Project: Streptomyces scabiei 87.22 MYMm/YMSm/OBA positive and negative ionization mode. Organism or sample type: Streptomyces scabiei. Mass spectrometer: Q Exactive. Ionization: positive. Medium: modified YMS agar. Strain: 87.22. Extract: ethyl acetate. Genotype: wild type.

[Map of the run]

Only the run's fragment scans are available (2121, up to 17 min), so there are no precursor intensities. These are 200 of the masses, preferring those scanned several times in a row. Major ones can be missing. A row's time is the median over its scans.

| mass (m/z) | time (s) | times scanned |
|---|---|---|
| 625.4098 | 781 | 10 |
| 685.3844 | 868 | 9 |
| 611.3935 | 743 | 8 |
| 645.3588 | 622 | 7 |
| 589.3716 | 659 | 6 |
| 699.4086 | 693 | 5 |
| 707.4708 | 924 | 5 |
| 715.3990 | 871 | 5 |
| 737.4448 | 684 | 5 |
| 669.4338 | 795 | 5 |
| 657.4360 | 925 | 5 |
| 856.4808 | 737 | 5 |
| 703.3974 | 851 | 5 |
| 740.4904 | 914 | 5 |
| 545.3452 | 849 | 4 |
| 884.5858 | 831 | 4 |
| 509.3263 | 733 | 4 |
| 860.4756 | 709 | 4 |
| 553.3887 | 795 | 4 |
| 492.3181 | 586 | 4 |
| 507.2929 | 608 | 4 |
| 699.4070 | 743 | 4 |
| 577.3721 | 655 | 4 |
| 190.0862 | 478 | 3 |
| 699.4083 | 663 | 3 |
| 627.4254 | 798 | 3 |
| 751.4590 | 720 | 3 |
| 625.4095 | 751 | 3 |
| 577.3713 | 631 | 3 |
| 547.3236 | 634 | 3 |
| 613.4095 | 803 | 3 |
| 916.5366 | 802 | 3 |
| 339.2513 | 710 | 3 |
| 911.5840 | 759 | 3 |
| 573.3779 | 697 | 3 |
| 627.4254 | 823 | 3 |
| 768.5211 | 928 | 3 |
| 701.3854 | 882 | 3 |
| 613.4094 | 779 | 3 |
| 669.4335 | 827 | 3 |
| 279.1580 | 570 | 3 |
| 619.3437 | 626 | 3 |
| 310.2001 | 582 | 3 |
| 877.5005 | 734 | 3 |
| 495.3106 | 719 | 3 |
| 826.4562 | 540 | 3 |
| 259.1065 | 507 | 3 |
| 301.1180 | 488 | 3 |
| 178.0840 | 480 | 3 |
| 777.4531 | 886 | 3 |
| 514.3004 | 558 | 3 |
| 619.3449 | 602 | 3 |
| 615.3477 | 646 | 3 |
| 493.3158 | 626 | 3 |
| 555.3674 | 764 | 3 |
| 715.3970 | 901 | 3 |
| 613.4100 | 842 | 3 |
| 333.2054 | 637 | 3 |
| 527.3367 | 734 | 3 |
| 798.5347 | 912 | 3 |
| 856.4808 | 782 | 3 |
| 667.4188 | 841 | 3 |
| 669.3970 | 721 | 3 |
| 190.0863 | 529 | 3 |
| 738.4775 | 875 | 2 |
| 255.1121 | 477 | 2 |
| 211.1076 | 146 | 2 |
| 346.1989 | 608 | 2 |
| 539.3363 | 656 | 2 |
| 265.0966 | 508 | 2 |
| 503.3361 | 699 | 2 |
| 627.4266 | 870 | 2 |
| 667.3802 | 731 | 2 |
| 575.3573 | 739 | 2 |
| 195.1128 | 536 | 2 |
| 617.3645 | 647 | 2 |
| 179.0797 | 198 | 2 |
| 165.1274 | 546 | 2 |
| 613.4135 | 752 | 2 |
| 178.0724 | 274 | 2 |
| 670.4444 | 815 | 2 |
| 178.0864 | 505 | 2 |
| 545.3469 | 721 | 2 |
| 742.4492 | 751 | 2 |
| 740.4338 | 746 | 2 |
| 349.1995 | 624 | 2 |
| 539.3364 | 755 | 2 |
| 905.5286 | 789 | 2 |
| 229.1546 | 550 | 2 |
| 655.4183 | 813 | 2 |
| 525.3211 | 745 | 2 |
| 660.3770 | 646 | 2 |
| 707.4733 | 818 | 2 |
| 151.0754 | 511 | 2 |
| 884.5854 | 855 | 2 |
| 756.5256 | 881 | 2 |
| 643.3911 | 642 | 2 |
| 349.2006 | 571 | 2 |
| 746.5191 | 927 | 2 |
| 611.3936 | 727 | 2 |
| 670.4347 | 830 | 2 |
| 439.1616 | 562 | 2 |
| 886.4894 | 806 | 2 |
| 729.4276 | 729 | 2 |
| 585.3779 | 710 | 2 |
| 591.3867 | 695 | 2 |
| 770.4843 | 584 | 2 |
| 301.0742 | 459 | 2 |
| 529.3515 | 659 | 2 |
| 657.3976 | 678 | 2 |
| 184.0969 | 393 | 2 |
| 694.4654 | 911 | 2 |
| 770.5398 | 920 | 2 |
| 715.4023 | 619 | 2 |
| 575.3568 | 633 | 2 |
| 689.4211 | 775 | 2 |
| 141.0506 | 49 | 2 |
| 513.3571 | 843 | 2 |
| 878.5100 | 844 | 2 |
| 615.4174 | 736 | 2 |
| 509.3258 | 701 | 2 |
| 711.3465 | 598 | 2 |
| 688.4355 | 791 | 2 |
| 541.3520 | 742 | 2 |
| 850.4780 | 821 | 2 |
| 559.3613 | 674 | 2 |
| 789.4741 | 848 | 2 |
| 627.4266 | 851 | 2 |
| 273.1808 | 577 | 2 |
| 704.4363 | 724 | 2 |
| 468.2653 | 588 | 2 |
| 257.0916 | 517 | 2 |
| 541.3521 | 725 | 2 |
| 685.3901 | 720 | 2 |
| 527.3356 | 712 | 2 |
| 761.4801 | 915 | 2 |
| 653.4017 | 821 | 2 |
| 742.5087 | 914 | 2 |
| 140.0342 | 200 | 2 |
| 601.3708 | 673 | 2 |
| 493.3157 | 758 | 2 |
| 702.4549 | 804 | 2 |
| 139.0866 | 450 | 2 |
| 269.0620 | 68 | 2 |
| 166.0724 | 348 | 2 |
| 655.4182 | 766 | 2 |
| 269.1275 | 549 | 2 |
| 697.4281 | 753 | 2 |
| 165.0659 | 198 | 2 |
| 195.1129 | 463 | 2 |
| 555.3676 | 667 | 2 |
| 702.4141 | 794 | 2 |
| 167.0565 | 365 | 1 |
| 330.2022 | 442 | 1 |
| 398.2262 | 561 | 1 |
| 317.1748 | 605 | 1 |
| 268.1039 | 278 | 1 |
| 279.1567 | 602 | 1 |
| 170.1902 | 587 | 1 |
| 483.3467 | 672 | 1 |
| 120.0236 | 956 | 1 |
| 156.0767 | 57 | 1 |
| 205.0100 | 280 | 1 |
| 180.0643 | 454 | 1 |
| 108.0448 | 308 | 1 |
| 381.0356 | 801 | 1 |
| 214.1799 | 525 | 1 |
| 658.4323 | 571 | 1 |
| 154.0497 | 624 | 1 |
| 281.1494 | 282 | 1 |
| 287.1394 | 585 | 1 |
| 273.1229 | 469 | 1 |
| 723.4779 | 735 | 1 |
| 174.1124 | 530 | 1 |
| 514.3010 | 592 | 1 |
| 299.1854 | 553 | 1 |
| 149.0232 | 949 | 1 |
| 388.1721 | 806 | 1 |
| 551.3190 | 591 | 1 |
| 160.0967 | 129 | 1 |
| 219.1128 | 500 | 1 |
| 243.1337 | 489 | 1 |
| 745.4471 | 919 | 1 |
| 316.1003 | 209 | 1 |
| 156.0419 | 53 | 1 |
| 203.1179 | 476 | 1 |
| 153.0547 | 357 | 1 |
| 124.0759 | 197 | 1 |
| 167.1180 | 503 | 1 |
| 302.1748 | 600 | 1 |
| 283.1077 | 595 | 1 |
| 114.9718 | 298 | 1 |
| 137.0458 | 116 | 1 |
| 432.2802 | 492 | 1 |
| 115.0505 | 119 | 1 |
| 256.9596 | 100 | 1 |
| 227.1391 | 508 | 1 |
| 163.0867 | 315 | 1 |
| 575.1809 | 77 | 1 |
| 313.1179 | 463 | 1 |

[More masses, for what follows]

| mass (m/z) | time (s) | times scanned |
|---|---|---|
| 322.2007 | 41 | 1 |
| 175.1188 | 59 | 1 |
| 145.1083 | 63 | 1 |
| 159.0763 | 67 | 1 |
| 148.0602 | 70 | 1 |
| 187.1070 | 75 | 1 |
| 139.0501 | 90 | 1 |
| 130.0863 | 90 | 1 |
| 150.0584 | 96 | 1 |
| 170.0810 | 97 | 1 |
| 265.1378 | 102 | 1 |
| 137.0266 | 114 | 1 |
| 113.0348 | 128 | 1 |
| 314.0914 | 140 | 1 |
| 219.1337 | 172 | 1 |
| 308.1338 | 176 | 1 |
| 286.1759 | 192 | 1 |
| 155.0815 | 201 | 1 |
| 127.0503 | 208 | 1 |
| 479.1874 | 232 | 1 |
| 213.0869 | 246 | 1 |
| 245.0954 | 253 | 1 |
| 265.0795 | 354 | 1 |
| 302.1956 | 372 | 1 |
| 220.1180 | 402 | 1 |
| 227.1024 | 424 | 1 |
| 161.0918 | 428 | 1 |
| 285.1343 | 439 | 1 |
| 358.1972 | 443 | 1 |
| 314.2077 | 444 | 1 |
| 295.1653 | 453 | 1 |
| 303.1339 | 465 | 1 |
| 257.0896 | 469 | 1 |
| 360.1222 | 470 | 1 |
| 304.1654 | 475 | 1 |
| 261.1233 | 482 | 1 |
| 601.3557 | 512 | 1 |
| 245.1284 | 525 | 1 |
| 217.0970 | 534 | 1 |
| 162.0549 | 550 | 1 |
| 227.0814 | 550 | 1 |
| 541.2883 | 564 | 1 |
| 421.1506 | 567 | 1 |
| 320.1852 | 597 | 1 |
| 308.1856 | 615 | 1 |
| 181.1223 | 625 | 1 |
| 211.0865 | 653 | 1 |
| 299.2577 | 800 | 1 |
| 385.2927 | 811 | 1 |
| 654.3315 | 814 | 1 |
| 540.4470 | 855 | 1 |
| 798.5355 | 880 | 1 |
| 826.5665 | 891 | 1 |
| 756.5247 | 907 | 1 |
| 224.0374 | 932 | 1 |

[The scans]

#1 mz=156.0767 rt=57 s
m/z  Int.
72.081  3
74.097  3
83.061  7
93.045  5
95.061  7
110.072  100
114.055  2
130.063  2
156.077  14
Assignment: [M+H]+ of histidine (C6H9N3O2); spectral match. NC(Cc1cnc[nH]1)C(=O)O. Belongs to Organic acids and derivatives / Carboxylic acids and derivatives.
Assigned peaks: m/z 83.061 C4H7N2+ (*Cc1cnc[nH]1); m/z 93.045 C5H5N2+ (CH5NO2 lost); m/z 95.061 C5H7N2+ (CH3NO2 lost); m/z 110.072 C5H8N3+ histidine immonium; m/z 156.077 precursor

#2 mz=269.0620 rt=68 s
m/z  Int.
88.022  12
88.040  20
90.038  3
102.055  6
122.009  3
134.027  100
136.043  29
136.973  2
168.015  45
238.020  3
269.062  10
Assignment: Tentatively CNC(CSSCC(NC)C(=O)O)C(=O)O (C8H16N2O4S2, [M+H]+). Likely class: Carboxylic acids and derivatives.
Assigned peaks: m/z 88.022 C3H6NS+; m/z 88.040 C3H6NO2+; m/z 102.055 C4H8NO2+; m/z 134.027 C4H8NO2S+; m/z 136.043 C4H10NO2S+; m/z 168.015 C4H10NO2S2+; m/z 269.062 precursor
Chance of each structure for C8H16N2O4S2 [M+H]+: CNC(CSSCC(NC)C(=O)O)C(=O)O 0.64; something else 0.36

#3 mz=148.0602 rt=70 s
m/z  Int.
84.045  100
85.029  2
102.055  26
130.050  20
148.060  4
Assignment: C5H9NO4, seen as [M+H]+; assigned to glutamic acid, NC(CCC(=O)O)C(=O)O. Likely class: Carboxylic acids and derivatives.
Assigned peaks: m/z 84.045 C4H6NO+ (CH2O2 + H2O lost); m/z 102.055 C4H8NO2+ (CH2O2 lost); m/z 130.050 C5H8NO3+ (H2O lost); m/z 148.060 precursor
Chance of each structure for C5H9NO4 [M+H]+: glutamic acid, NC(CCC(=O)O)C(=O)O 0.94; something else 0.06

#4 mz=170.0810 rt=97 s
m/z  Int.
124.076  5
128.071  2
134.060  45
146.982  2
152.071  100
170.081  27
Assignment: [M+H]+ of C8H11NO3, probably pyridoxine, Cc1ncc(CO)c(CO)c1O. Likely class: Pyridines and derivatives.
Assigned peaks: m/z 124.076 C7H10NO+ (CH2O2 lost); m/z 134.060 C8H8NO+ (2 H2O lost); m/z 152.071 C8H10NO2+ (H2O lost); m/z 170.081 precursor
Chance of each structure for C8H11NO3 [M+H]+: pyridoxine, Cc1ncc(CO)c(CO)c1O 0.90; something else 0.10

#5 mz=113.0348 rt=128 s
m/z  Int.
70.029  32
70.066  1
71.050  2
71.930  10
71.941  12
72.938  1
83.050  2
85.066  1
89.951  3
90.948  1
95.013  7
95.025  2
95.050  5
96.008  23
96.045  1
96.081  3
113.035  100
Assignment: Tentatively Uracil, O=c1cc[nH]c(=O)[nH]1 (C4H4N2O2, [M+H]+). This scan alone may not settle the call.
Assigned peaks: m/z 70.029 C3H4NO+ (HNCO lost); m/z 95.025 C4H3N2O+ (H2O lost); m/z 96.008 C4H2NO2+ (NH3 lost); m/z 113.035 precursor
Chance of each structure for C4H4N2O2 [M+H]+: Uracil, O=c1cc[nH]c(=O)[nH]1 0.54; something else 0.46

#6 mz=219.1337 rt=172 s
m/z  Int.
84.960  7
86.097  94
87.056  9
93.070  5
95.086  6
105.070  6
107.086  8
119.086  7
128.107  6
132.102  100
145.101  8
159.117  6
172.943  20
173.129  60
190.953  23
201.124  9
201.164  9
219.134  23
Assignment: Tentatively Serylleucine, CC(C)CC(NC(=O)C(N)CO)C(=O)O or a related isomer (C9H18N2O4, [M+H]+). Likely class: Carboxylic acids and derivatives.
Assigned peaks: m/z 86.097 C5H12N+; m/z 87.056 C3H7N2O+; m/z 93.070 C7H9+; m/z 95.086 C7H11+; m/z 105.070 C8H9+; m/z 107.086 C8H11+; m/z 128.107 C7H14NO+ (C2H5NO3 lost); m/z 132.102 C6H14NO2+ (C3H5NO2 lost); m/z 173.129 C8H17N2O2+ (CH2O2 lost); m/z 201.124 C9H17N2O3+ (H2O lost); m/z 219.134 precursor

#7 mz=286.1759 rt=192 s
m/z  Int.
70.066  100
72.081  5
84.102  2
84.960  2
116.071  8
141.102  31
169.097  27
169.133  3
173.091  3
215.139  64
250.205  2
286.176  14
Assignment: Tentatively Ala-Pro-Val, CC(N)C(=O)N1CCCC1C(=O)NC(C(=O)O)C(C)C or a related isomer (C13H23N3O4, [M+H]+). Likely class: Carboxylic acids and derivatives.
Assigned peaks: m/z 70.066 C4H8N+; m/z 72.081 C4H10N+; m/z 116.071 C5H10NO2+; m/z 141.102 C7H13N2O+; m/z 169.097 C8H13N2O2+; m/z 215.139 C10H19N2O3+ (C3H5NO lost); m/z 286.176 precursor

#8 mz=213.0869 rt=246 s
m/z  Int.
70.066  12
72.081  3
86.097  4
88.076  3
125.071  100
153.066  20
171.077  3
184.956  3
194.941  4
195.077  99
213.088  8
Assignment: Tentatively O=C(O)CC1NC(=O)C2CCCN2C1=O or a related isomer (C9H12N2O4, [M+H]+). Likely class: Carboxylic acids and derivatives.
Assigned peaks: m/z 70.066 C4H8N+; m/z 125.071 C6H9N2O+ (C3H4O3 lost); m/z 153.066 C7H9N2O2+ (C2H4O2 lost); m/z 195.077 C9H11N2O3+ (H2O lost); m/z 213.088 precursor

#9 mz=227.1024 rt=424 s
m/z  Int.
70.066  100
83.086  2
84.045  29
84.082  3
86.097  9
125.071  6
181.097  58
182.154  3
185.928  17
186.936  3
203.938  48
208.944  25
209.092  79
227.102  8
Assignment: Tentatively Cyclo(Pro-Glu), O=C(O)CCC1NC(=O)C2CCCN2C1=O or a related isomer (C10H14N2O4, [M+H]+). Likely class: Carboxylic acids and derivatives.
Assigned peaks: m/z 70.066 C4H8N+; m/z 84.045 C4H6NO+; m/z 86.097 C5H12N+; m/z 125.071 C6H9N2O+; m/z 181.097 C9H13N2O2+ (CH2O2 lost); m/z 209.092 C10H13N2O3+ (H2O lost); m/z 227.102 precursor

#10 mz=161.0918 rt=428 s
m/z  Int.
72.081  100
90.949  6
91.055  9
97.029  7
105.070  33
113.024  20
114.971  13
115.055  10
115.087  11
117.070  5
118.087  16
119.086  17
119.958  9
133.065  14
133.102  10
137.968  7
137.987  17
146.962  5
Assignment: Tentatively N-carbamoyl-valine, CC(C)C(NC(N)=O)C(=O)O (C6H12N2O3, [M+H]+). Likely class: Carboxylic acids and derivatives.
Assigned peaks: m/z 72.081 C4H10N+ (C2H3NO3 lost); m/z 97.029 C5H5O2+; m/z 115.087 C5H11N2O+ (CH2O2 lost); m/z 118.087 C5H12NO2+ (HNCO lost)
Chance of each structure for C6H12N2O3 [M+H]+: N-carbamoyl-valine, CC(C)C(NC(N)=O)C(=O)O 0.60; something else 0.40

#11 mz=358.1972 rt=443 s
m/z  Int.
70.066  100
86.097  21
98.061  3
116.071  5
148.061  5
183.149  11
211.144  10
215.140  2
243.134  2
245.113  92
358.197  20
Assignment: Tentatively Ile-Pro-Glu, CCC(C)C(N)C(=O)N1CCCC1C(=O)NC(CCC(=O)O)C(=O)O or a related isomer (C16H27N3O6, [M+H]+).
Assigned peaks: m/z 70.066 C4H8N+; m/z 86.097 C5H12N+; m/z 116.071 C5H10NO2+; m/z 148.061 C5H10NO4+; m/z 183.149 C10H19N2O+; m/z 211.144 C11H19N2O2+; m/z 245.113 C10H17N2O5+; m/z 358.197 precursor
Chance of each structure for C16H27N3O6 [M+H]+: Ile-Pro-Glu, CCC(C)C(N)C(=O)N1CCCC1C(=O)NC(CCC(=O)O)C(=O)O 0.13; Leu-Pro-Glu, CC(C)CC(N)C(=O)N1CCCC1C(=O)NC(CCC(=O)O)C(=O)O 0.10; something else 0.77

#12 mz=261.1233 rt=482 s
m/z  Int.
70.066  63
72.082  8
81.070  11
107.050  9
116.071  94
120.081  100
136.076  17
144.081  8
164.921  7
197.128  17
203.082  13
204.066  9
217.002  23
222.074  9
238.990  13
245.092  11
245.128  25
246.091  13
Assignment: Tentatively cyclo(tyrosyl-prolyl), O=C1NC(Cc2ccc(O)cc2)C(=O)N2CCCC12 or a related isomer (C14H16N2O3, [M+H]+). Likely class: Carboxylic acids and derivatives.
Assigned peaks: m/z 70.066 C4H8N+; m/z 72.082 C4H10N+; m/z 81.070 C6H9+; m/z 107.050 C7H7O+; m/z 116.071 C5H10NO2+; m/z 120.081 C8H10N+; m/z 136.076 C8H10NO+; m/z 144.081 C10H10N+; m/z 203.082 C11H11N2O2+ (C3H6O lost); m/z 204.066 C11H10NO3+ (C3H7N lost); m/z 245.092 C13H13N2O3+ (CH4 lost)

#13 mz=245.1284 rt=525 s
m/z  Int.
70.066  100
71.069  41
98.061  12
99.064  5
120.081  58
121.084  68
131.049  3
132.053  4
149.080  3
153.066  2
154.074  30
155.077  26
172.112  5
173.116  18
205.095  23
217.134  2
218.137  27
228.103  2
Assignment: Likely cyclo(L-Phe-D-Pro), O=C1NC(Cc2ccccc2)C(=O)N2CCCC12 or a close isomer (C14H16N2O2, [M+H]+). Much of the strong signal is not assigned to this ion.

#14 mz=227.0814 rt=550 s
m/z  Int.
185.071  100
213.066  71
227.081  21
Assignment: Tentatively methyl 9H-pyrido[3,4-b]indole-3-carboxylate, COC(=O)c1cc2c(cn1)[nH]c1ccccc12 (C13H10N2O2, [M+H]+).
Assigned peaks: m/z 185.071 C11H9N2O+ (C2H2O lost); m/z 213.066 C12H9N2O2+ (CH2 lost); m/z 227.081 precursor
Chance of each structure for C13H10N2O2 [M+H]+: methyl 9H-pyrido[3,4-b]indole-3-carboxylate, COC(=O)c1cc2c(cn1)[nH]c1ccccc12 0.63; COC(=O)c1nccc2c1[nH]c1ccccc12 0.12; something else 0.25

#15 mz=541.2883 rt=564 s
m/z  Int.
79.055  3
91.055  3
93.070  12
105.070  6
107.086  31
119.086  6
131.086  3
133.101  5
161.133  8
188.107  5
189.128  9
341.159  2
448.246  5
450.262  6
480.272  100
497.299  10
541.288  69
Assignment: Tentatively COC1CCC=C(C)C(=O)Nc2ccc(O)c(c2)CC(C)CC(OC)C(O)C(C)C=C(C)C1OC(N)=O or a related isomer (C28H42N2O7, [M+Na]+).
Assigned peaks: m/z 93.070 C7H9+; m/z 105.070 C8H9+; m/z 107.086 C8H11+; m/z 119.086 C9H11+; m/z 133.101 C10H13+; m/z 161.133 C12H17+; m/z 188.107 C12H14NO+; m/z 189.128 C13H17O+; m/z 448.246 C26H35NNaO4+ (C2H7NO3 lost); m/z 450.262 C26H37NNaO4+ (C2H5NO3 lost); m/z 480.272 C27H39NNaO5+ (CH3NO2 lost); m/z 497.299 C27H42N2NaO5+ (CO2 lost); m/z 541.288 precursor

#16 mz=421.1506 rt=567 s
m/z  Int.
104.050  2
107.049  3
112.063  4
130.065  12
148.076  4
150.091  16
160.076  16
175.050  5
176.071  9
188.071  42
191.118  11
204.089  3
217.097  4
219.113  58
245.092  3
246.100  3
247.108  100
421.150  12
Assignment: Level 2: C22H20N4O5 | [M+H]+ | c1[nH]c2cccc([N+](=O)[O-])c2c1CC1C(=O)N(C)C(=Cc2cccc(O)c2)C(=O)N1C.
Assigned peaks: m/z 104.050 C7H6N+; m/z 107.049 C7H7O+; m/z 130.065 C9H8N+ indolylmethyl (quinolinium); m/z 148.076 C9H10NO+; m/z 150.091 C9H12NO+; m/z 160.076 C10H10NO+; m/z 175.050 C9H7N2O2+ (*Cc1c[nH]c2cccc([N+](=O)[O-])c12); m/z 176.071 C10H10NO2+; m/z 188.071 C11H10NO2+; m/z 191.118 C11H15N2O+; m/z 217.097 C12H13N2O2+; m/z 219.113 C12H15N2O2+; m/z 245.092 C13H13N2O3+ (*C1C(=O)N(C)C(=Cc2cccc(O)c2)C(=O)N1C); m/z 247.108 C13H15N2O3+ (*C1C(=O)N(C)C(=Cc2cccc(O)c2)C(=O)N1C); m/z 421.150 precursor

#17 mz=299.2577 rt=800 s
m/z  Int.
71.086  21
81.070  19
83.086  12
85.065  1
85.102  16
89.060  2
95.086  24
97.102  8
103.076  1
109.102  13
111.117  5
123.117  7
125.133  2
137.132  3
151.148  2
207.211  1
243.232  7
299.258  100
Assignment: A weak lead: MG 15:0, C18H36O4, [M+H-H2O]+.
Assigned peaks: m/z 71.086 C5H11+; m/z 81.070 C6H9+; m/z 83.086 C6H11+; m/z 85.102 C6H13+; m/z 95.086 C7H11+; m/z 97.102 C7H13+; m/z 103.076 C5H11O2+; m/z 109.102 C8H13+; m/z 111.117 C8H15+; m/z 123.117 C9H15+; m/z 125.133 C9H17+; m/z 137.132 C10H17+; m/z 151.148 C11H19+; m/z 207.211 C15H27+ (C3H8O3 lost); m/z 243.232 C15H31O2+ (C3H4O lost); m/z 299.258 precursor

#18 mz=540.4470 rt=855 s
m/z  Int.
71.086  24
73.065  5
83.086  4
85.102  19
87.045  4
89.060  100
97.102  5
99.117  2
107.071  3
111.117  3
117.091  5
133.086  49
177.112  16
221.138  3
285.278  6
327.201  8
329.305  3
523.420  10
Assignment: Tentatively CCCCCCCCCCCCCCOCCOCCOCCOCCOCCOCCOCCO or a related isomer (C28H58O8, [M+NH4]+). Likely class: Organooxygen compounds.
Assigned peaks: m/z 71.086 C5H11+; m/z 73.065 C4H9O+; m/z 85.102 C6H13+; m/z 87.045 C4H7O2+; m/z 97.102 C7H13+; m/z 117.091 C6H13O2+; m/z 285.278 C18H37O2+; m/z 523.420 C28H59O8+ (NH3 lost)

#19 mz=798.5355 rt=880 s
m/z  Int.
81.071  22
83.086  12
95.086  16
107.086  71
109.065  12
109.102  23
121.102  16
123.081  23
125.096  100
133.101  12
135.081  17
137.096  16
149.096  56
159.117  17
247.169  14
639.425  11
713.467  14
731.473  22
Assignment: Tentatively CCC(=O)OC1(CO)OC(C2CC(C)C(C3(C)CCC(C4(C)CC(C)C5(OC(CC6CCC(C)C(C(C)C(=O)O)O6)CC(OC)C5C)O4)O3)O2)C(C)CC1C or a related isomer (C43H72O12, [M+NH4]+).
Assigned peaks: m/z 81.071 C6H9+; m/z 83.086 C6H11+; m/z 95.086 C7H11+; m/z 107.086 C8H11+; m/z 109.065 C7H9O+; m/z 109.102 C8H13+; m/z 121.102 C9H13+; m/z 123.081 C8H11O+; m/z 125.096 C8H13O+; m/z 133.101 C10H13+; m/z 135.081 C9H11O+; m/z 137.096 C9H13O+; m/z 149.096 C10H13O+; m/z 159.117 C12H15+; m/z 247.169 C16H23O2+; m/z 731.473 C42H67O10+

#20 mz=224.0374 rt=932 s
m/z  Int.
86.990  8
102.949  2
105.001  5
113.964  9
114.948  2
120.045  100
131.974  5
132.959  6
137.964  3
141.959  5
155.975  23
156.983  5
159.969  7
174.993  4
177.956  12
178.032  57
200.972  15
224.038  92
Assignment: Likely Dihydroaeruginoic acid, O=C(O)C1CSC(c2ccccc2O)=N1 or a close isomer (C10H9NO3S, [M+H]+). Likely class: Carboxylic acids and derivatives.
Assigned peaks: m/z 86.990 C3H3OS+; m/z 105.001 C3H5O2S+; m/z 113.964 C3NO2S+; m/z 120.045 C7H6NO+; m/z 131.974 C3H2NO3S+ (C7H8 lost); m/z 141.959 C4NO3S+ (C6H10 lost); m/z 178.032 C9H8NOS+ (CH2O2 lost); m/z 224.038 precursor
Chance of each structure for C10H9NO3S [M+H]+: Dihydroaeruginoic acid, O=C(O)C1CSC(c2ccccc2O)=N1 0.46; something else 0.54

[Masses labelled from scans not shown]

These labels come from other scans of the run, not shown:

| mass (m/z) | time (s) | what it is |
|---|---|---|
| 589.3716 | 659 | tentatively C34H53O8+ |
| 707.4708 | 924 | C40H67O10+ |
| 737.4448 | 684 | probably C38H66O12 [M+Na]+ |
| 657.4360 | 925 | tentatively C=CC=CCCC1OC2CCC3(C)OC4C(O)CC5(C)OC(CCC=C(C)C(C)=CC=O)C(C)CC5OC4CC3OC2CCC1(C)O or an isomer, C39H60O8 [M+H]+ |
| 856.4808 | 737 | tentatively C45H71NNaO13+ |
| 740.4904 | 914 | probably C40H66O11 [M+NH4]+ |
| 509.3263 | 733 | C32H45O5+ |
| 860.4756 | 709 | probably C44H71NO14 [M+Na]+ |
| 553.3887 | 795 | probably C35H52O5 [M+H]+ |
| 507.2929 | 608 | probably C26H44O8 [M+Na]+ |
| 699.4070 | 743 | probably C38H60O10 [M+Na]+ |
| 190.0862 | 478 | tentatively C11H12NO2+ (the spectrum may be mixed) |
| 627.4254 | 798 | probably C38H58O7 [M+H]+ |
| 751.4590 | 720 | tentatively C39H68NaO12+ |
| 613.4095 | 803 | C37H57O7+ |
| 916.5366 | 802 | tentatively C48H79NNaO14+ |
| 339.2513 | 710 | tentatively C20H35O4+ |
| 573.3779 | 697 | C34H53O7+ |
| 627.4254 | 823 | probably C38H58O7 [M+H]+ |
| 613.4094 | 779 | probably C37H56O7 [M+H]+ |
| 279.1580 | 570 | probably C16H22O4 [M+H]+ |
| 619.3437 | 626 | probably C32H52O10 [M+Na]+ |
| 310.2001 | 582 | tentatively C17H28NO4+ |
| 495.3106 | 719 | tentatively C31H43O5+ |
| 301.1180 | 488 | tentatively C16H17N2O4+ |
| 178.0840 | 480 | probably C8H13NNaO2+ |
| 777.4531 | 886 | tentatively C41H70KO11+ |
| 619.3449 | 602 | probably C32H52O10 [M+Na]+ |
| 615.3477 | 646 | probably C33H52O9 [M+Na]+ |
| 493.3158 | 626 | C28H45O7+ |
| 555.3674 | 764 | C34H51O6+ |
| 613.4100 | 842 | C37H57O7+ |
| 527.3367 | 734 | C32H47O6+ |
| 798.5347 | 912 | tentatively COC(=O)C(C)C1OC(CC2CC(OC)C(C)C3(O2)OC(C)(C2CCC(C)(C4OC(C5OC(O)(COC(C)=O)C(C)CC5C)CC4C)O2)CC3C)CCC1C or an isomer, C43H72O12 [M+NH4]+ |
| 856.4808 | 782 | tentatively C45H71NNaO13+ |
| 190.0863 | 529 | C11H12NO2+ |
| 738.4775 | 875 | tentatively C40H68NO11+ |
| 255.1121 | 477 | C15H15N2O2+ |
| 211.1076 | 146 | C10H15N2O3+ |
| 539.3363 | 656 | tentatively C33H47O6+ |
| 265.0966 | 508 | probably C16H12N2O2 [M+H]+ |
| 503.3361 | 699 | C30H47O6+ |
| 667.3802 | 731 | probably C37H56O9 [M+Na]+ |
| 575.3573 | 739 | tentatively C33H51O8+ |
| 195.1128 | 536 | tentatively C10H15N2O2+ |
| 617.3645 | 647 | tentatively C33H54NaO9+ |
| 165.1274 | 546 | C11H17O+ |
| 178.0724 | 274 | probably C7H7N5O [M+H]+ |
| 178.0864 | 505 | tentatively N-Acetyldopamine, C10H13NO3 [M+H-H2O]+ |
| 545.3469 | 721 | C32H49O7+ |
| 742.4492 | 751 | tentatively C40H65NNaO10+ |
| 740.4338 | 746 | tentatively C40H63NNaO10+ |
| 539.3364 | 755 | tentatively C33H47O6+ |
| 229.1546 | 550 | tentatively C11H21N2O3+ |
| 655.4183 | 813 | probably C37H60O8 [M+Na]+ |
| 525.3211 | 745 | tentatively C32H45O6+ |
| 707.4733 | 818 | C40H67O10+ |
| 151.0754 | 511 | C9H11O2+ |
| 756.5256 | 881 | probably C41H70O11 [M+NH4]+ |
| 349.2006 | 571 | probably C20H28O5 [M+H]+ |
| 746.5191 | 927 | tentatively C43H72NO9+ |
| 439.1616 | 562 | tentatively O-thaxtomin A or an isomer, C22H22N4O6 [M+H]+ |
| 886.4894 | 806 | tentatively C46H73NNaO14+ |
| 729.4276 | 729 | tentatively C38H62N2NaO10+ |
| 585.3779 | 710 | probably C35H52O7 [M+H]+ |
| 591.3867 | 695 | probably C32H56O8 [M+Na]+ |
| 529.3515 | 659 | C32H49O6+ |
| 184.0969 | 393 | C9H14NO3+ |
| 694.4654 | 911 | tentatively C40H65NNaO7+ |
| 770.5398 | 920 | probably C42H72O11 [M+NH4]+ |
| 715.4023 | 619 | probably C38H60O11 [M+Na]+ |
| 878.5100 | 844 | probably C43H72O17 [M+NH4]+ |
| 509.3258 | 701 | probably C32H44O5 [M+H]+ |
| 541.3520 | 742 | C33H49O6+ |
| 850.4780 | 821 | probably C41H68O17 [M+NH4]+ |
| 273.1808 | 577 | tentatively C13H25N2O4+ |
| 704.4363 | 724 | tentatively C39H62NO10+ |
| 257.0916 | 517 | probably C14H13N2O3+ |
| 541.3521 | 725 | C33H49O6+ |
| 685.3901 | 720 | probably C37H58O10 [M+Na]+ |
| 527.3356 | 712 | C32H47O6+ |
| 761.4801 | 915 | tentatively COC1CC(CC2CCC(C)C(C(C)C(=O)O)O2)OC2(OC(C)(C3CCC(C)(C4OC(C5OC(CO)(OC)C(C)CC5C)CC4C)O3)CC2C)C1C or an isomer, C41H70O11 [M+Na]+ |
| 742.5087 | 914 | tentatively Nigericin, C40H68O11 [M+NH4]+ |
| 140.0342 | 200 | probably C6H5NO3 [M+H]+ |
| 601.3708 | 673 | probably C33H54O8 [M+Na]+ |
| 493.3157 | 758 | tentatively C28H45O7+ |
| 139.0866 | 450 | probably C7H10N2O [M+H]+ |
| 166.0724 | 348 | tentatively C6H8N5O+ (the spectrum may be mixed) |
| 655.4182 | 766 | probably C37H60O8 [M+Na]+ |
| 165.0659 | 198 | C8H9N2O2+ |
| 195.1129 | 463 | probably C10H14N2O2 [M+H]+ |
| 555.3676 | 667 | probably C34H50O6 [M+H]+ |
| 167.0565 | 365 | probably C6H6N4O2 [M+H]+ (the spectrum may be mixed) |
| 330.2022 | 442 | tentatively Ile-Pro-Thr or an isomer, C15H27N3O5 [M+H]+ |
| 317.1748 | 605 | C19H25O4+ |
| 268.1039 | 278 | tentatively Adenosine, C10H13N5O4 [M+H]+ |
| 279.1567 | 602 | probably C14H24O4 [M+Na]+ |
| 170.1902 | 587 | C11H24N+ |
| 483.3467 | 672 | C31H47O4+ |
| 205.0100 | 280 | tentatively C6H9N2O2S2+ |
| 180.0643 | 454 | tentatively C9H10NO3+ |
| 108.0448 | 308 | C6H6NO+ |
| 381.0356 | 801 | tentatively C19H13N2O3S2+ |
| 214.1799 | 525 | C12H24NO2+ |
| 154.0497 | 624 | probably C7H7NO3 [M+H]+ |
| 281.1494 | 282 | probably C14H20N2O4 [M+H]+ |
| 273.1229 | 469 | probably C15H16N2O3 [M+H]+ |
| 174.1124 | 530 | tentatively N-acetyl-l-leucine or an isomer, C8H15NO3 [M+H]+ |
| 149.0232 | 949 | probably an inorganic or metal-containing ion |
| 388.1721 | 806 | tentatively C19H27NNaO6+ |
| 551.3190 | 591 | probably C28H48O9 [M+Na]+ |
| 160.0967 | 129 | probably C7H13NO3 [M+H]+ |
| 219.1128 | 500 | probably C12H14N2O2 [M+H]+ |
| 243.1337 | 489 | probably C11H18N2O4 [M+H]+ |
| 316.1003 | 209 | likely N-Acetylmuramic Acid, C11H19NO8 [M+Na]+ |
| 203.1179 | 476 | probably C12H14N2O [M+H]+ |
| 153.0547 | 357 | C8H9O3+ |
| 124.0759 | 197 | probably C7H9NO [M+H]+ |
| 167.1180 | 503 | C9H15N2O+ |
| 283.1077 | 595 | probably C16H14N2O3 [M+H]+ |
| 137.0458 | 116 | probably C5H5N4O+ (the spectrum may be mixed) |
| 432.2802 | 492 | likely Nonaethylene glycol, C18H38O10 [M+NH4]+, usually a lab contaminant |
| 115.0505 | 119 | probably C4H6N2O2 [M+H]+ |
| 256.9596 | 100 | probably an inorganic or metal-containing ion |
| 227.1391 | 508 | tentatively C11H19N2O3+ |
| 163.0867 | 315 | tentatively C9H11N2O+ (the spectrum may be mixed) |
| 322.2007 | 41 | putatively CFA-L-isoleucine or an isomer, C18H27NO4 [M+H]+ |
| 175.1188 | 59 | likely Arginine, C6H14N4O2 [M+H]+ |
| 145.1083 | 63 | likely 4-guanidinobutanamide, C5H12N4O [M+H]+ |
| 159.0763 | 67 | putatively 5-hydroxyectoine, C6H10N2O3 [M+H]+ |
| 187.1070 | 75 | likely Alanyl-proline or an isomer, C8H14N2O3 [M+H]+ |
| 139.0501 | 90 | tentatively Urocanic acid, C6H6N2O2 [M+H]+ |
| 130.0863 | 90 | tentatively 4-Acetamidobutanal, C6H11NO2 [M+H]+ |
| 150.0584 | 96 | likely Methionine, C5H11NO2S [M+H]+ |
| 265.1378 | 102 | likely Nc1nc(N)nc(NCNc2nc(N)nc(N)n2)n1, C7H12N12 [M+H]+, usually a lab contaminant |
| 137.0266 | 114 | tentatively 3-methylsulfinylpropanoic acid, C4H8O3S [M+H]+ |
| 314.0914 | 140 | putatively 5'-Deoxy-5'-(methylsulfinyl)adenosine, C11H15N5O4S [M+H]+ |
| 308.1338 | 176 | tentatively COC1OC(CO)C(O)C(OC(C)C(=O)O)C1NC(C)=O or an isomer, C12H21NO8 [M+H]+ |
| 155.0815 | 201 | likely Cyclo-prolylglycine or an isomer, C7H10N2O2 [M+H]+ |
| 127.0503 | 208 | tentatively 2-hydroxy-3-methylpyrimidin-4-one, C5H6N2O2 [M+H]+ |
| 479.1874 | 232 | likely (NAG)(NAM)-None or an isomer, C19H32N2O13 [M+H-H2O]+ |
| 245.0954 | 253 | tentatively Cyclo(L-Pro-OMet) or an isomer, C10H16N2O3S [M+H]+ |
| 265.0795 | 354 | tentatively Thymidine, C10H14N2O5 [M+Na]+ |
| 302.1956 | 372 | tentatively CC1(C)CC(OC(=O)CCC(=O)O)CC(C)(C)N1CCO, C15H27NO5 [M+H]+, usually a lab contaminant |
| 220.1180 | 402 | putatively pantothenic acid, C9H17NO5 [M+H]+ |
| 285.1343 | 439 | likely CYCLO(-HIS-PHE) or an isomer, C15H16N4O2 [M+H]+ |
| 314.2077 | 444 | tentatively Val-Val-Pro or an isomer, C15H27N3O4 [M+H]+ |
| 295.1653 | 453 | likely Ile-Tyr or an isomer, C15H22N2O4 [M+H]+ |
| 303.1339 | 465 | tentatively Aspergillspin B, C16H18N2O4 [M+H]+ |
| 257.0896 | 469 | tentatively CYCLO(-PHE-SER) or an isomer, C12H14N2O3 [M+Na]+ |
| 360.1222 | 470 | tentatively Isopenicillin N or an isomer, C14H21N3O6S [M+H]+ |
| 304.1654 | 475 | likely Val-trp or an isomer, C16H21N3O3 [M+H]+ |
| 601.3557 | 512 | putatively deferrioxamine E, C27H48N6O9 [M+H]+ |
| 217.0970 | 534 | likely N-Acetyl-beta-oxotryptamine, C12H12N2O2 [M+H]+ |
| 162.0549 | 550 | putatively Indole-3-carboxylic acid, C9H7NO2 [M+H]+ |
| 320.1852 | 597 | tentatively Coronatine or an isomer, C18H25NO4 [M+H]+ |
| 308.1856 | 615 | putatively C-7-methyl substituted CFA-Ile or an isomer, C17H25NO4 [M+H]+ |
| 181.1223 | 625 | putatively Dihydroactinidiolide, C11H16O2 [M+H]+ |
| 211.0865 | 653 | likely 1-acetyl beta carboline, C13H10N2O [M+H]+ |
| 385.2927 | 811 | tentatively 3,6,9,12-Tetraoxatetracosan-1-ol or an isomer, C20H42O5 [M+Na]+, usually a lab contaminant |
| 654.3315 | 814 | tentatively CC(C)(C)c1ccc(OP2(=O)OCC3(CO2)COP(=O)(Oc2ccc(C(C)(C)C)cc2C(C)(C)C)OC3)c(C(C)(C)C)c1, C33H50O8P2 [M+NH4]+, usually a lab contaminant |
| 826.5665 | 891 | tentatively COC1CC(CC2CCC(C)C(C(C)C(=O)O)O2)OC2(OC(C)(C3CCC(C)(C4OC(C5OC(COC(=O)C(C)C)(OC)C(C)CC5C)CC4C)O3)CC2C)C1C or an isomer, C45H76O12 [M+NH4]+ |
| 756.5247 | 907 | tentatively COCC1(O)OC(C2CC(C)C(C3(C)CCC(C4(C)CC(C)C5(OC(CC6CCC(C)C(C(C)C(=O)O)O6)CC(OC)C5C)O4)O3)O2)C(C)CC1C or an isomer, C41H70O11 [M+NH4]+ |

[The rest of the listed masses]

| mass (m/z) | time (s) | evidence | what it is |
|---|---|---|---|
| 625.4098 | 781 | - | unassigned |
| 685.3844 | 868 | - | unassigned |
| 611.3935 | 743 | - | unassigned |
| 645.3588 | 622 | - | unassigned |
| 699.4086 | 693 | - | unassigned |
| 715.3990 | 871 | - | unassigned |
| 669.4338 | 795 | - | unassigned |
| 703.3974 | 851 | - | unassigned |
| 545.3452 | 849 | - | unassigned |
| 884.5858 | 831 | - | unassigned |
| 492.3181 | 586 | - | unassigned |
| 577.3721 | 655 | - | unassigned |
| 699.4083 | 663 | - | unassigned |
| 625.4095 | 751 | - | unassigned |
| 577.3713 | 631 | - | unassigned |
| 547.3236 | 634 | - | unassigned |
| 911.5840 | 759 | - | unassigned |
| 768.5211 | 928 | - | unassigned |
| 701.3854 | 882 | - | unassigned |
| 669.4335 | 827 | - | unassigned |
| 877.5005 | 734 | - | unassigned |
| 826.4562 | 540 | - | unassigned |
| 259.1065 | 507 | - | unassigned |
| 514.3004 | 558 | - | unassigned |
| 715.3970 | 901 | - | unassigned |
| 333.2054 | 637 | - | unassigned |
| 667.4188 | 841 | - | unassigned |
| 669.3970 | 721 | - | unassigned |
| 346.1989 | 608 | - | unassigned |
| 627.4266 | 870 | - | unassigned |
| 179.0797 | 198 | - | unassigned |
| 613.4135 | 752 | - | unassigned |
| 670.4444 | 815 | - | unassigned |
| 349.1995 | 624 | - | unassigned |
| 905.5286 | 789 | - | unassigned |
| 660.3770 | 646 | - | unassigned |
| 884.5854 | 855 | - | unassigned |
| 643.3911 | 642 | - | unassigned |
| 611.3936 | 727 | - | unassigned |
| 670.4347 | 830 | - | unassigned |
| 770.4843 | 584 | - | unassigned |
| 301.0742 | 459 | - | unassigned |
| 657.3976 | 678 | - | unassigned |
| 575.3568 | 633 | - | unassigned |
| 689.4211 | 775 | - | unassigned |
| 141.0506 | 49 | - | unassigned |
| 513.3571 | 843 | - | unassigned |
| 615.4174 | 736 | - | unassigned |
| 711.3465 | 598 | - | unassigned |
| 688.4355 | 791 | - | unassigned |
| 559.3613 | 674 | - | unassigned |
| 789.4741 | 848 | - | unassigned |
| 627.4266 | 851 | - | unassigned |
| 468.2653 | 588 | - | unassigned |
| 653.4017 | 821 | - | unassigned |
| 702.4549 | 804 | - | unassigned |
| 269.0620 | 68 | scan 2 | tentatively CNC(CSSCC(NC)C(=O)O)C(=O)O, C8H16N2O4S2 [M+H]+ |
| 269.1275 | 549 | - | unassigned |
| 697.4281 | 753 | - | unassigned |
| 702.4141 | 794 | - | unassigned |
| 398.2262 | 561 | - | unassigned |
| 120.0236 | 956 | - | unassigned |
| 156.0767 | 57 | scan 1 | putatively histidine, C6H9N3O2 [M+H]+ |
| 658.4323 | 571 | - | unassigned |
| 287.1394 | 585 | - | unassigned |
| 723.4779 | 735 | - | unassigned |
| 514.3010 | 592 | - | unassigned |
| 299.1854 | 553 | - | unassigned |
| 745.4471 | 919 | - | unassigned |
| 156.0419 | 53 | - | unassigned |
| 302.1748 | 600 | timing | probably [M+H-H2O]+ of the molecule that gives 320.1852 (tentatively Coronatine or an isomer) |
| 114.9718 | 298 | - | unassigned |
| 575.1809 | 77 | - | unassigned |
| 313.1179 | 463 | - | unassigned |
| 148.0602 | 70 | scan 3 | glutamic acid, C5H9NO4 [M+H]+ |
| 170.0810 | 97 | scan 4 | likely pyridoxine, C8H11NO3 [M+H]+ |
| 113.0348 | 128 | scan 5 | tentatively Uracil, C4H4N2O2 [M+H]+ |
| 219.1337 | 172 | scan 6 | tentatively Serylleucine or an isomer, C9H18N2O4 [M+H]+ |
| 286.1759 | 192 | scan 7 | tentatively Ala-Pro-Val or an isomer, C13H23N3O4 [M+H]+ |
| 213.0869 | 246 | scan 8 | tentatively O=C(O)CC1NC(=O)C2CCCN2C1=O or an isomer, C9H12N2O4 [M+H]+ |
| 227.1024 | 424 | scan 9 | tentatively Cyclo(Pro-Glu) or an isomer, C10H14N2O4 [M+H]+ |
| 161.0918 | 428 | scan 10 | tentatively N-carbamoyl-valine, C6H12N2O3 [M+H]+ |
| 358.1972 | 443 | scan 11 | tentatively Ile-Pro-Glu or an isomer, C16H27N3O6 [M+H]+ |
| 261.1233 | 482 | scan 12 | tentatively cyclo(tyrosyl-prolyl) or an isomer, C14H16N2O3 [M+H]+ |
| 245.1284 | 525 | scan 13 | likely cyclo(L-Phe-D-Pro) or an isomer, C14H16N2O2 [M+H]+ (the spectrum may be mixed) |
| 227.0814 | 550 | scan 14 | tentatively methyl 9H-pyrido[3,4-b]indole-3-carboxylate, C13H10N2O2 [M+H]+ |
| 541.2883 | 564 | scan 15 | tentatively COC1CCC=C(C)C(=O)Nc2ccc(O)c(c2)CC(C)CC(OC)C(O)C(C)C=C(C)C1OC(N)=O or an isomer, C28H42N2O7 [M+Na]+ |
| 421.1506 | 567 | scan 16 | putatively CN1C(=O)C(Cc2c[nH]c3cccc([N+](=O)[O-])c23)N(C)C(=O)C1=Cc1cccc(O)c1, C22H20N4O5 [M+H]+ |
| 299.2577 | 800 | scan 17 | tentatively MG 15:0, C18H36O4 [M+H-H2O]+ |
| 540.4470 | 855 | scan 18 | tentatively CCCCCCCCCCCCCCOCCOCCOCCOCCOCCOCCOCCO or an isomer, C28H58O8 [M+NH4]+, usually a lab contaminant |
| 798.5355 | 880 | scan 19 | tentatively CCC(=O)OC1(CO)OC(C2CC(C)C(C3(C)CCC(C4(C)CC(C)C5(OC(CC6CCC(C)C(C(C)C(=O)O)O6)CC(OC)C5C)O4)O3)O2)C(C)CC1C or an isomer, C43H72O12 [M+NH4]+ |
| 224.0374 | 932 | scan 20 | likely Dihydroaeruginoic acid or an isomer, C10H9NO3S [M+H]+ |

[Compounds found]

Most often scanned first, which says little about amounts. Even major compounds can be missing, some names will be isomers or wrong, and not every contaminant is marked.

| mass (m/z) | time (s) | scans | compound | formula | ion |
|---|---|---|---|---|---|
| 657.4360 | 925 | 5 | tentatively C=CC=CCCC1OC2CCC3(C)OC4C(O)CC5(C)OC(CCC=C(C)C(C)=CC=O)C(C)CC5OC4CC3OC2CCC1(C)O or an isomer | C39H60O8 | [M+H]+ |
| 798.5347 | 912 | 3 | tentatively COC(=O)C(C)C1OC(CC2CC(OC)C(C)C3(O2)OC(C)(C2CCC(C)(C4OC(C5OC(O)(COC(C)=O)C(C)CC5C)CC4C)O2)CC3C)CCC1C or an isomer | C43H72O12 | [M+NH4]+ |
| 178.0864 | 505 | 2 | tentatively N-Acetyldopamine | C10H13NO3 | [M+H-H2O]+ |
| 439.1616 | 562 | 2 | tentatively O-thaxtomin A or an isomer | C22H22N4O6 | [M+H]+ |
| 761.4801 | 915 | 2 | tentatively COC1CC(CC2CCC(C)C(C(C)C(=O)O)O2)OC2(OC(C)(C3CCC(C)(C4OC(C5OC(CO)(OC)C(C)CC5C)CC4C)O3)CC2C)C1C or an isomer | C41H70O11 | [M+Na]+ |
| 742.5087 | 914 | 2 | tentatively Nigericin | C40H68O11 | [M+NH4]+ |
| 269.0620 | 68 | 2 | tentatively CNC(CSSCC(NC)C(=O)O)C(=O)O | C8H16N2O4S2 | [M+H]+ |
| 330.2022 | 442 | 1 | tentatively Ile-Pro-Thr or an isomer | C15H27N3O5 | [M+H]+ |
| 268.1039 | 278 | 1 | tentatively Adenosine | C10H13N5O4 | [M+H]+ |
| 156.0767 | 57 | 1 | putatively histidine | C6H9N3O2 | [M+H]+ |
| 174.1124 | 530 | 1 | tentatively N-acetyl-l-leucine or an isomer | C8H15NO3 | [M+H]+ |
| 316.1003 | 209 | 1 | likely N-Acetylmuramic Acid | C11H19NO8 | [M+Na]+ |
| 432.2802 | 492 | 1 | likely Nonaethylene glycol, usually a lab contaminant | C18H38O10 | [M+NH4]+ |
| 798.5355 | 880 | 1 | tentatively CCC(=O)OC1(CO)OC(C2CC(C)C(C3(C)CCC(C4(C)CC(C)C5(OC(CC6CCC(C)C(C(C)C(=O)O)O6)CC(OC)C5C)O4)O3)O2)C(C)CC1C or an isomer | C43H72O12 | [M+NH4]+ |
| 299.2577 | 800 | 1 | tentatively MG 15:0 | C18H36O4 | [M+H-H2O]+ |
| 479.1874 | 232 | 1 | likely (NAG)(NAM)-None or an isomer | C19H32N2O13 | [M+H-H2O]+ |
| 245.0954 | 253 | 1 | tentatively Cyclo(L-Pro-OMet) or an isomer | C10H16N2O3S | [M+H]+ |
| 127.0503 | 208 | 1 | tentatively 2-hydroxy-3-methylpyrimidin-4-one | C5H6N2O2 | [M+H]+ |
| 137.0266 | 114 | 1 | tentatively 3-methylsulfinylpropanoic acid | C4H8O3S | [M+H]+ |
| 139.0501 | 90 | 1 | tentatively Urocanic acid | C6H6N2O2 | [M+H]+ |
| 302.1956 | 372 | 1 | tentatively CC1(C)CC(OC(=O)CCC(=O)O)CC(C)(C)N1CCO, usually a lab contaminant | C15H27NO5 | [M+H]+ |
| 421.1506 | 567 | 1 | putatively CN1C(=O)C(Cc2c[nH]c3cccc([N+](=O)[O-])c23)N(C)C(=O)C1=Cc1cccc(O)c1 | C22H20N4O5 | [M+H]+ |
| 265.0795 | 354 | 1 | tentatively Thymidine | C10H14N2O5 | [M+Na]+ |
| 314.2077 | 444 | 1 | tentatively Val-Val-Pro or an isomer | C15H27N3O4 | [M+H]+ |
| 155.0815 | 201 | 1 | likely Cyclo-prolylglycine or an isomer | C7H10N2O2 | [M+H]+ |
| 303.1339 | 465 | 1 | tentatively Aspergillspin B | C16H18N2O4 | [M+H]+ |
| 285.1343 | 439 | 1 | likely CYCLO(-HIS-PHE) or an isomer | C15H16N4O2 | [M+H]+ |
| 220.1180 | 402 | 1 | putatively pantothenic acid | C9H17NO5 | [M+H]+ |
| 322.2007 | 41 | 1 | putatively CFA-L-isoleucine or an isomer | C18H27NO4 | [M+H]+ |
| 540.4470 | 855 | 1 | tentatively CCCCCCCCCCCCCCOCCOCCOCCOCCOCCOCCOCCO or an isomer, usually a lab contaminant | C28H58O8 | [M+NH4]+ |
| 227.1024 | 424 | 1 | tentatively Cyclo(Pro-Glu) or an isomer | C10H14N2O4 | [M+H]+ |
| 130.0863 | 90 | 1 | tentatively 4-Acetamidobutanal | C6H11NO2 | [M+H]+ |
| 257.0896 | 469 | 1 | tentatively CYCLO(-PHE-SER) or an isomer | C12H14N2O3 | [M+Na]+ |
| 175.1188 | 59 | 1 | likely Arginine | C6H14N4O2 | [M+H]+ |
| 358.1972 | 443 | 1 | tentatively Ile-Pro-Glu or an isomer | C16H27N3O6 | [M+H]+ |
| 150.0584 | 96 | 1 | likely Methionine | C5H11NO2S | [M+H]+ |
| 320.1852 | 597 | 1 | tentatively Coronatine or an isomer | C18H25NO4 | [M+H]+ |
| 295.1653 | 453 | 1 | likely Ile-Tyr or an isomer | C15H22N2O4 | [M+H]+ |
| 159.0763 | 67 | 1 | putatively 5-hydroxyectoine | C6H10N2O3 | [M+H]+ |
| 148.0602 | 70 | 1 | glutamic acid | C5H9NO4 | [M+H]+ |
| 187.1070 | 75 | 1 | likely Alanyl-proline or an isomer | C8H14N2O3 | [M+H]+ |
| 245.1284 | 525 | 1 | likely cyclo(L-Phe-D-Pro) or an isomer (the spectrum may be mixed) | C14H16N2O2 | [M+H]+ |
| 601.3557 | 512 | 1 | putatively deferrioxamine E | C27H48N6O9 | [M+H]+ |
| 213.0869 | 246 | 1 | tentatively O=C(O)CC1NC(=O)C2CCCN2C1=O or an isomer | C9H12N2O4 | [M+H]+ |
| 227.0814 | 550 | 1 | tentatively methyl 9H-pyrido[3,4-b]indole-3-carboxylate | C13H10N2O2 | [M+H]+ |
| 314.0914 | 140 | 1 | putatively 5'-Deoxy-5'-(methylsulfinyl)adenosine | C11H15N5O4S | [M+H]+ |
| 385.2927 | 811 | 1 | tentatively 3,6,9,12-Tetraoxatetracosan-1-ol or an isomer, usually a lab contaminant | C20H42O5 | [M+Na]+ |
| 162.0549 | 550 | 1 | putatively Indole-3-carboxylic acid | C9H7NO2 | [M+H]+ |
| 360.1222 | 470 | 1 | tentatively Isopenicillin N or an isomer | C14H21N3O6S | [M+H]+ |
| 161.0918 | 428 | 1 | tentatively N-carbamoyl-valine | C6H12N2O3 | [M+H]+ |
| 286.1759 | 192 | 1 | tentatively Ala-Pro-Val or an isomer | C13H23N3O4 | [M+H]+ |
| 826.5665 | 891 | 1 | tentatively COC1CC(CC2CCC(C)C(C(C)C(=O)O)O2)OC2(OC(C)(C3CCC(C)(C4OC(C5OC(COC(=O)C(C)C)(OC)C(C)CC5C)CC4C)O3)CC2C)C1C or an isomer | C45H76O12 | [M+NH4]+ |
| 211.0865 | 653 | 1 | likely 1-acetyl beta carboline | C13H10N2O | [M+H]+ |
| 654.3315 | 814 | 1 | tentatively CC(C)(C)c1ccc(OP2(=O)OCC3(CO2)COP(=O)(Oc2ccc(C(C)(C)C)cc2C(C)(C)C)OC3)c(C(C)(C)C)c1, usually a lab contaminant | C33H50O8P2 | [M+NH4]+ |
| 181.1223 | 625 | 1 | putatively Dihydroactinidiolide | C11H16O2 | [M+H]+ |
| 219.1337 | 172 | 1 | tentatively Serylleucine or an isomer | C9H18N2O4 | [M+H]+ |
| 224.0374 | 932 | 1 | likely Dihydroaeruginoic acid or an isomer | C10H9NO3S | [M+H]+ |
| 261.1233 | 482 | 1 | tentatively cyclo(tyrosyl-prolyl) or an isomer | C14H16N2O3 | [M+H]+ |
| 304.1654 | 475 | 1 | likely Val-trp or an isomer | C16H21N3O3 | [M+H]+ |
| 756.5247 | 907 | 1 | tentatively COCC1(O)OC(C2CC(C)C(C3(C)CCC(C4(C)CC(C)C5(OC(CC6CCC(C)C(C(C)C(=O)O)O6)CC(OC)C5C)O4)O3)O2)C(C)CC1C or an isomer | C41H70O11 | [M+NH4]+ |
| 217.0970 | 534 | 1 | likely N-Acetyl-beta-oxotryptamine | C12H12N2O2 | [M+H]+ |
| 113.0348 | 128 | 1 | tentatively Uracil | C4H4N2O2 | [M+H]+ |
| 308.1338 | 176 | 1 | tentatively COC1OC(CO)C(O)C(OC(C)C(=O)O)C1NC(C)=O or an isomer | C12H21NO8 | [M+H]+ |
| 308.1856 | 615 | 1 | putatively C-7-methyl substituted CFA-Ile or an isomer | C17H25NO4 | [M+H]+ |
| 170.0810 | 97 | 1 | likely pyridoxine | C8H11NO3 | [M+H]+ |
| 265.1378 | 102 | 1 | likely Nc1nc(N)nc(NCNc2nc(N)nc(N)n2)n1, usually a lab contaminant | C7H12N12 | [M+H]+ |
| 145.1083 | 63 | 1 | likely 4-guanidinobutanamide | C5H12N4O | [M+H]+ |
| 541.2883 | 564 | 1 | tentatively COC1CCC=C(C)C(=O)Nc2ccc(O)c(c2)CC(C)CC(OC)C(O)C(C)C=C(C)C1OC(N)=O or an isomer | C28H42N2O7 | [M+Na]+ |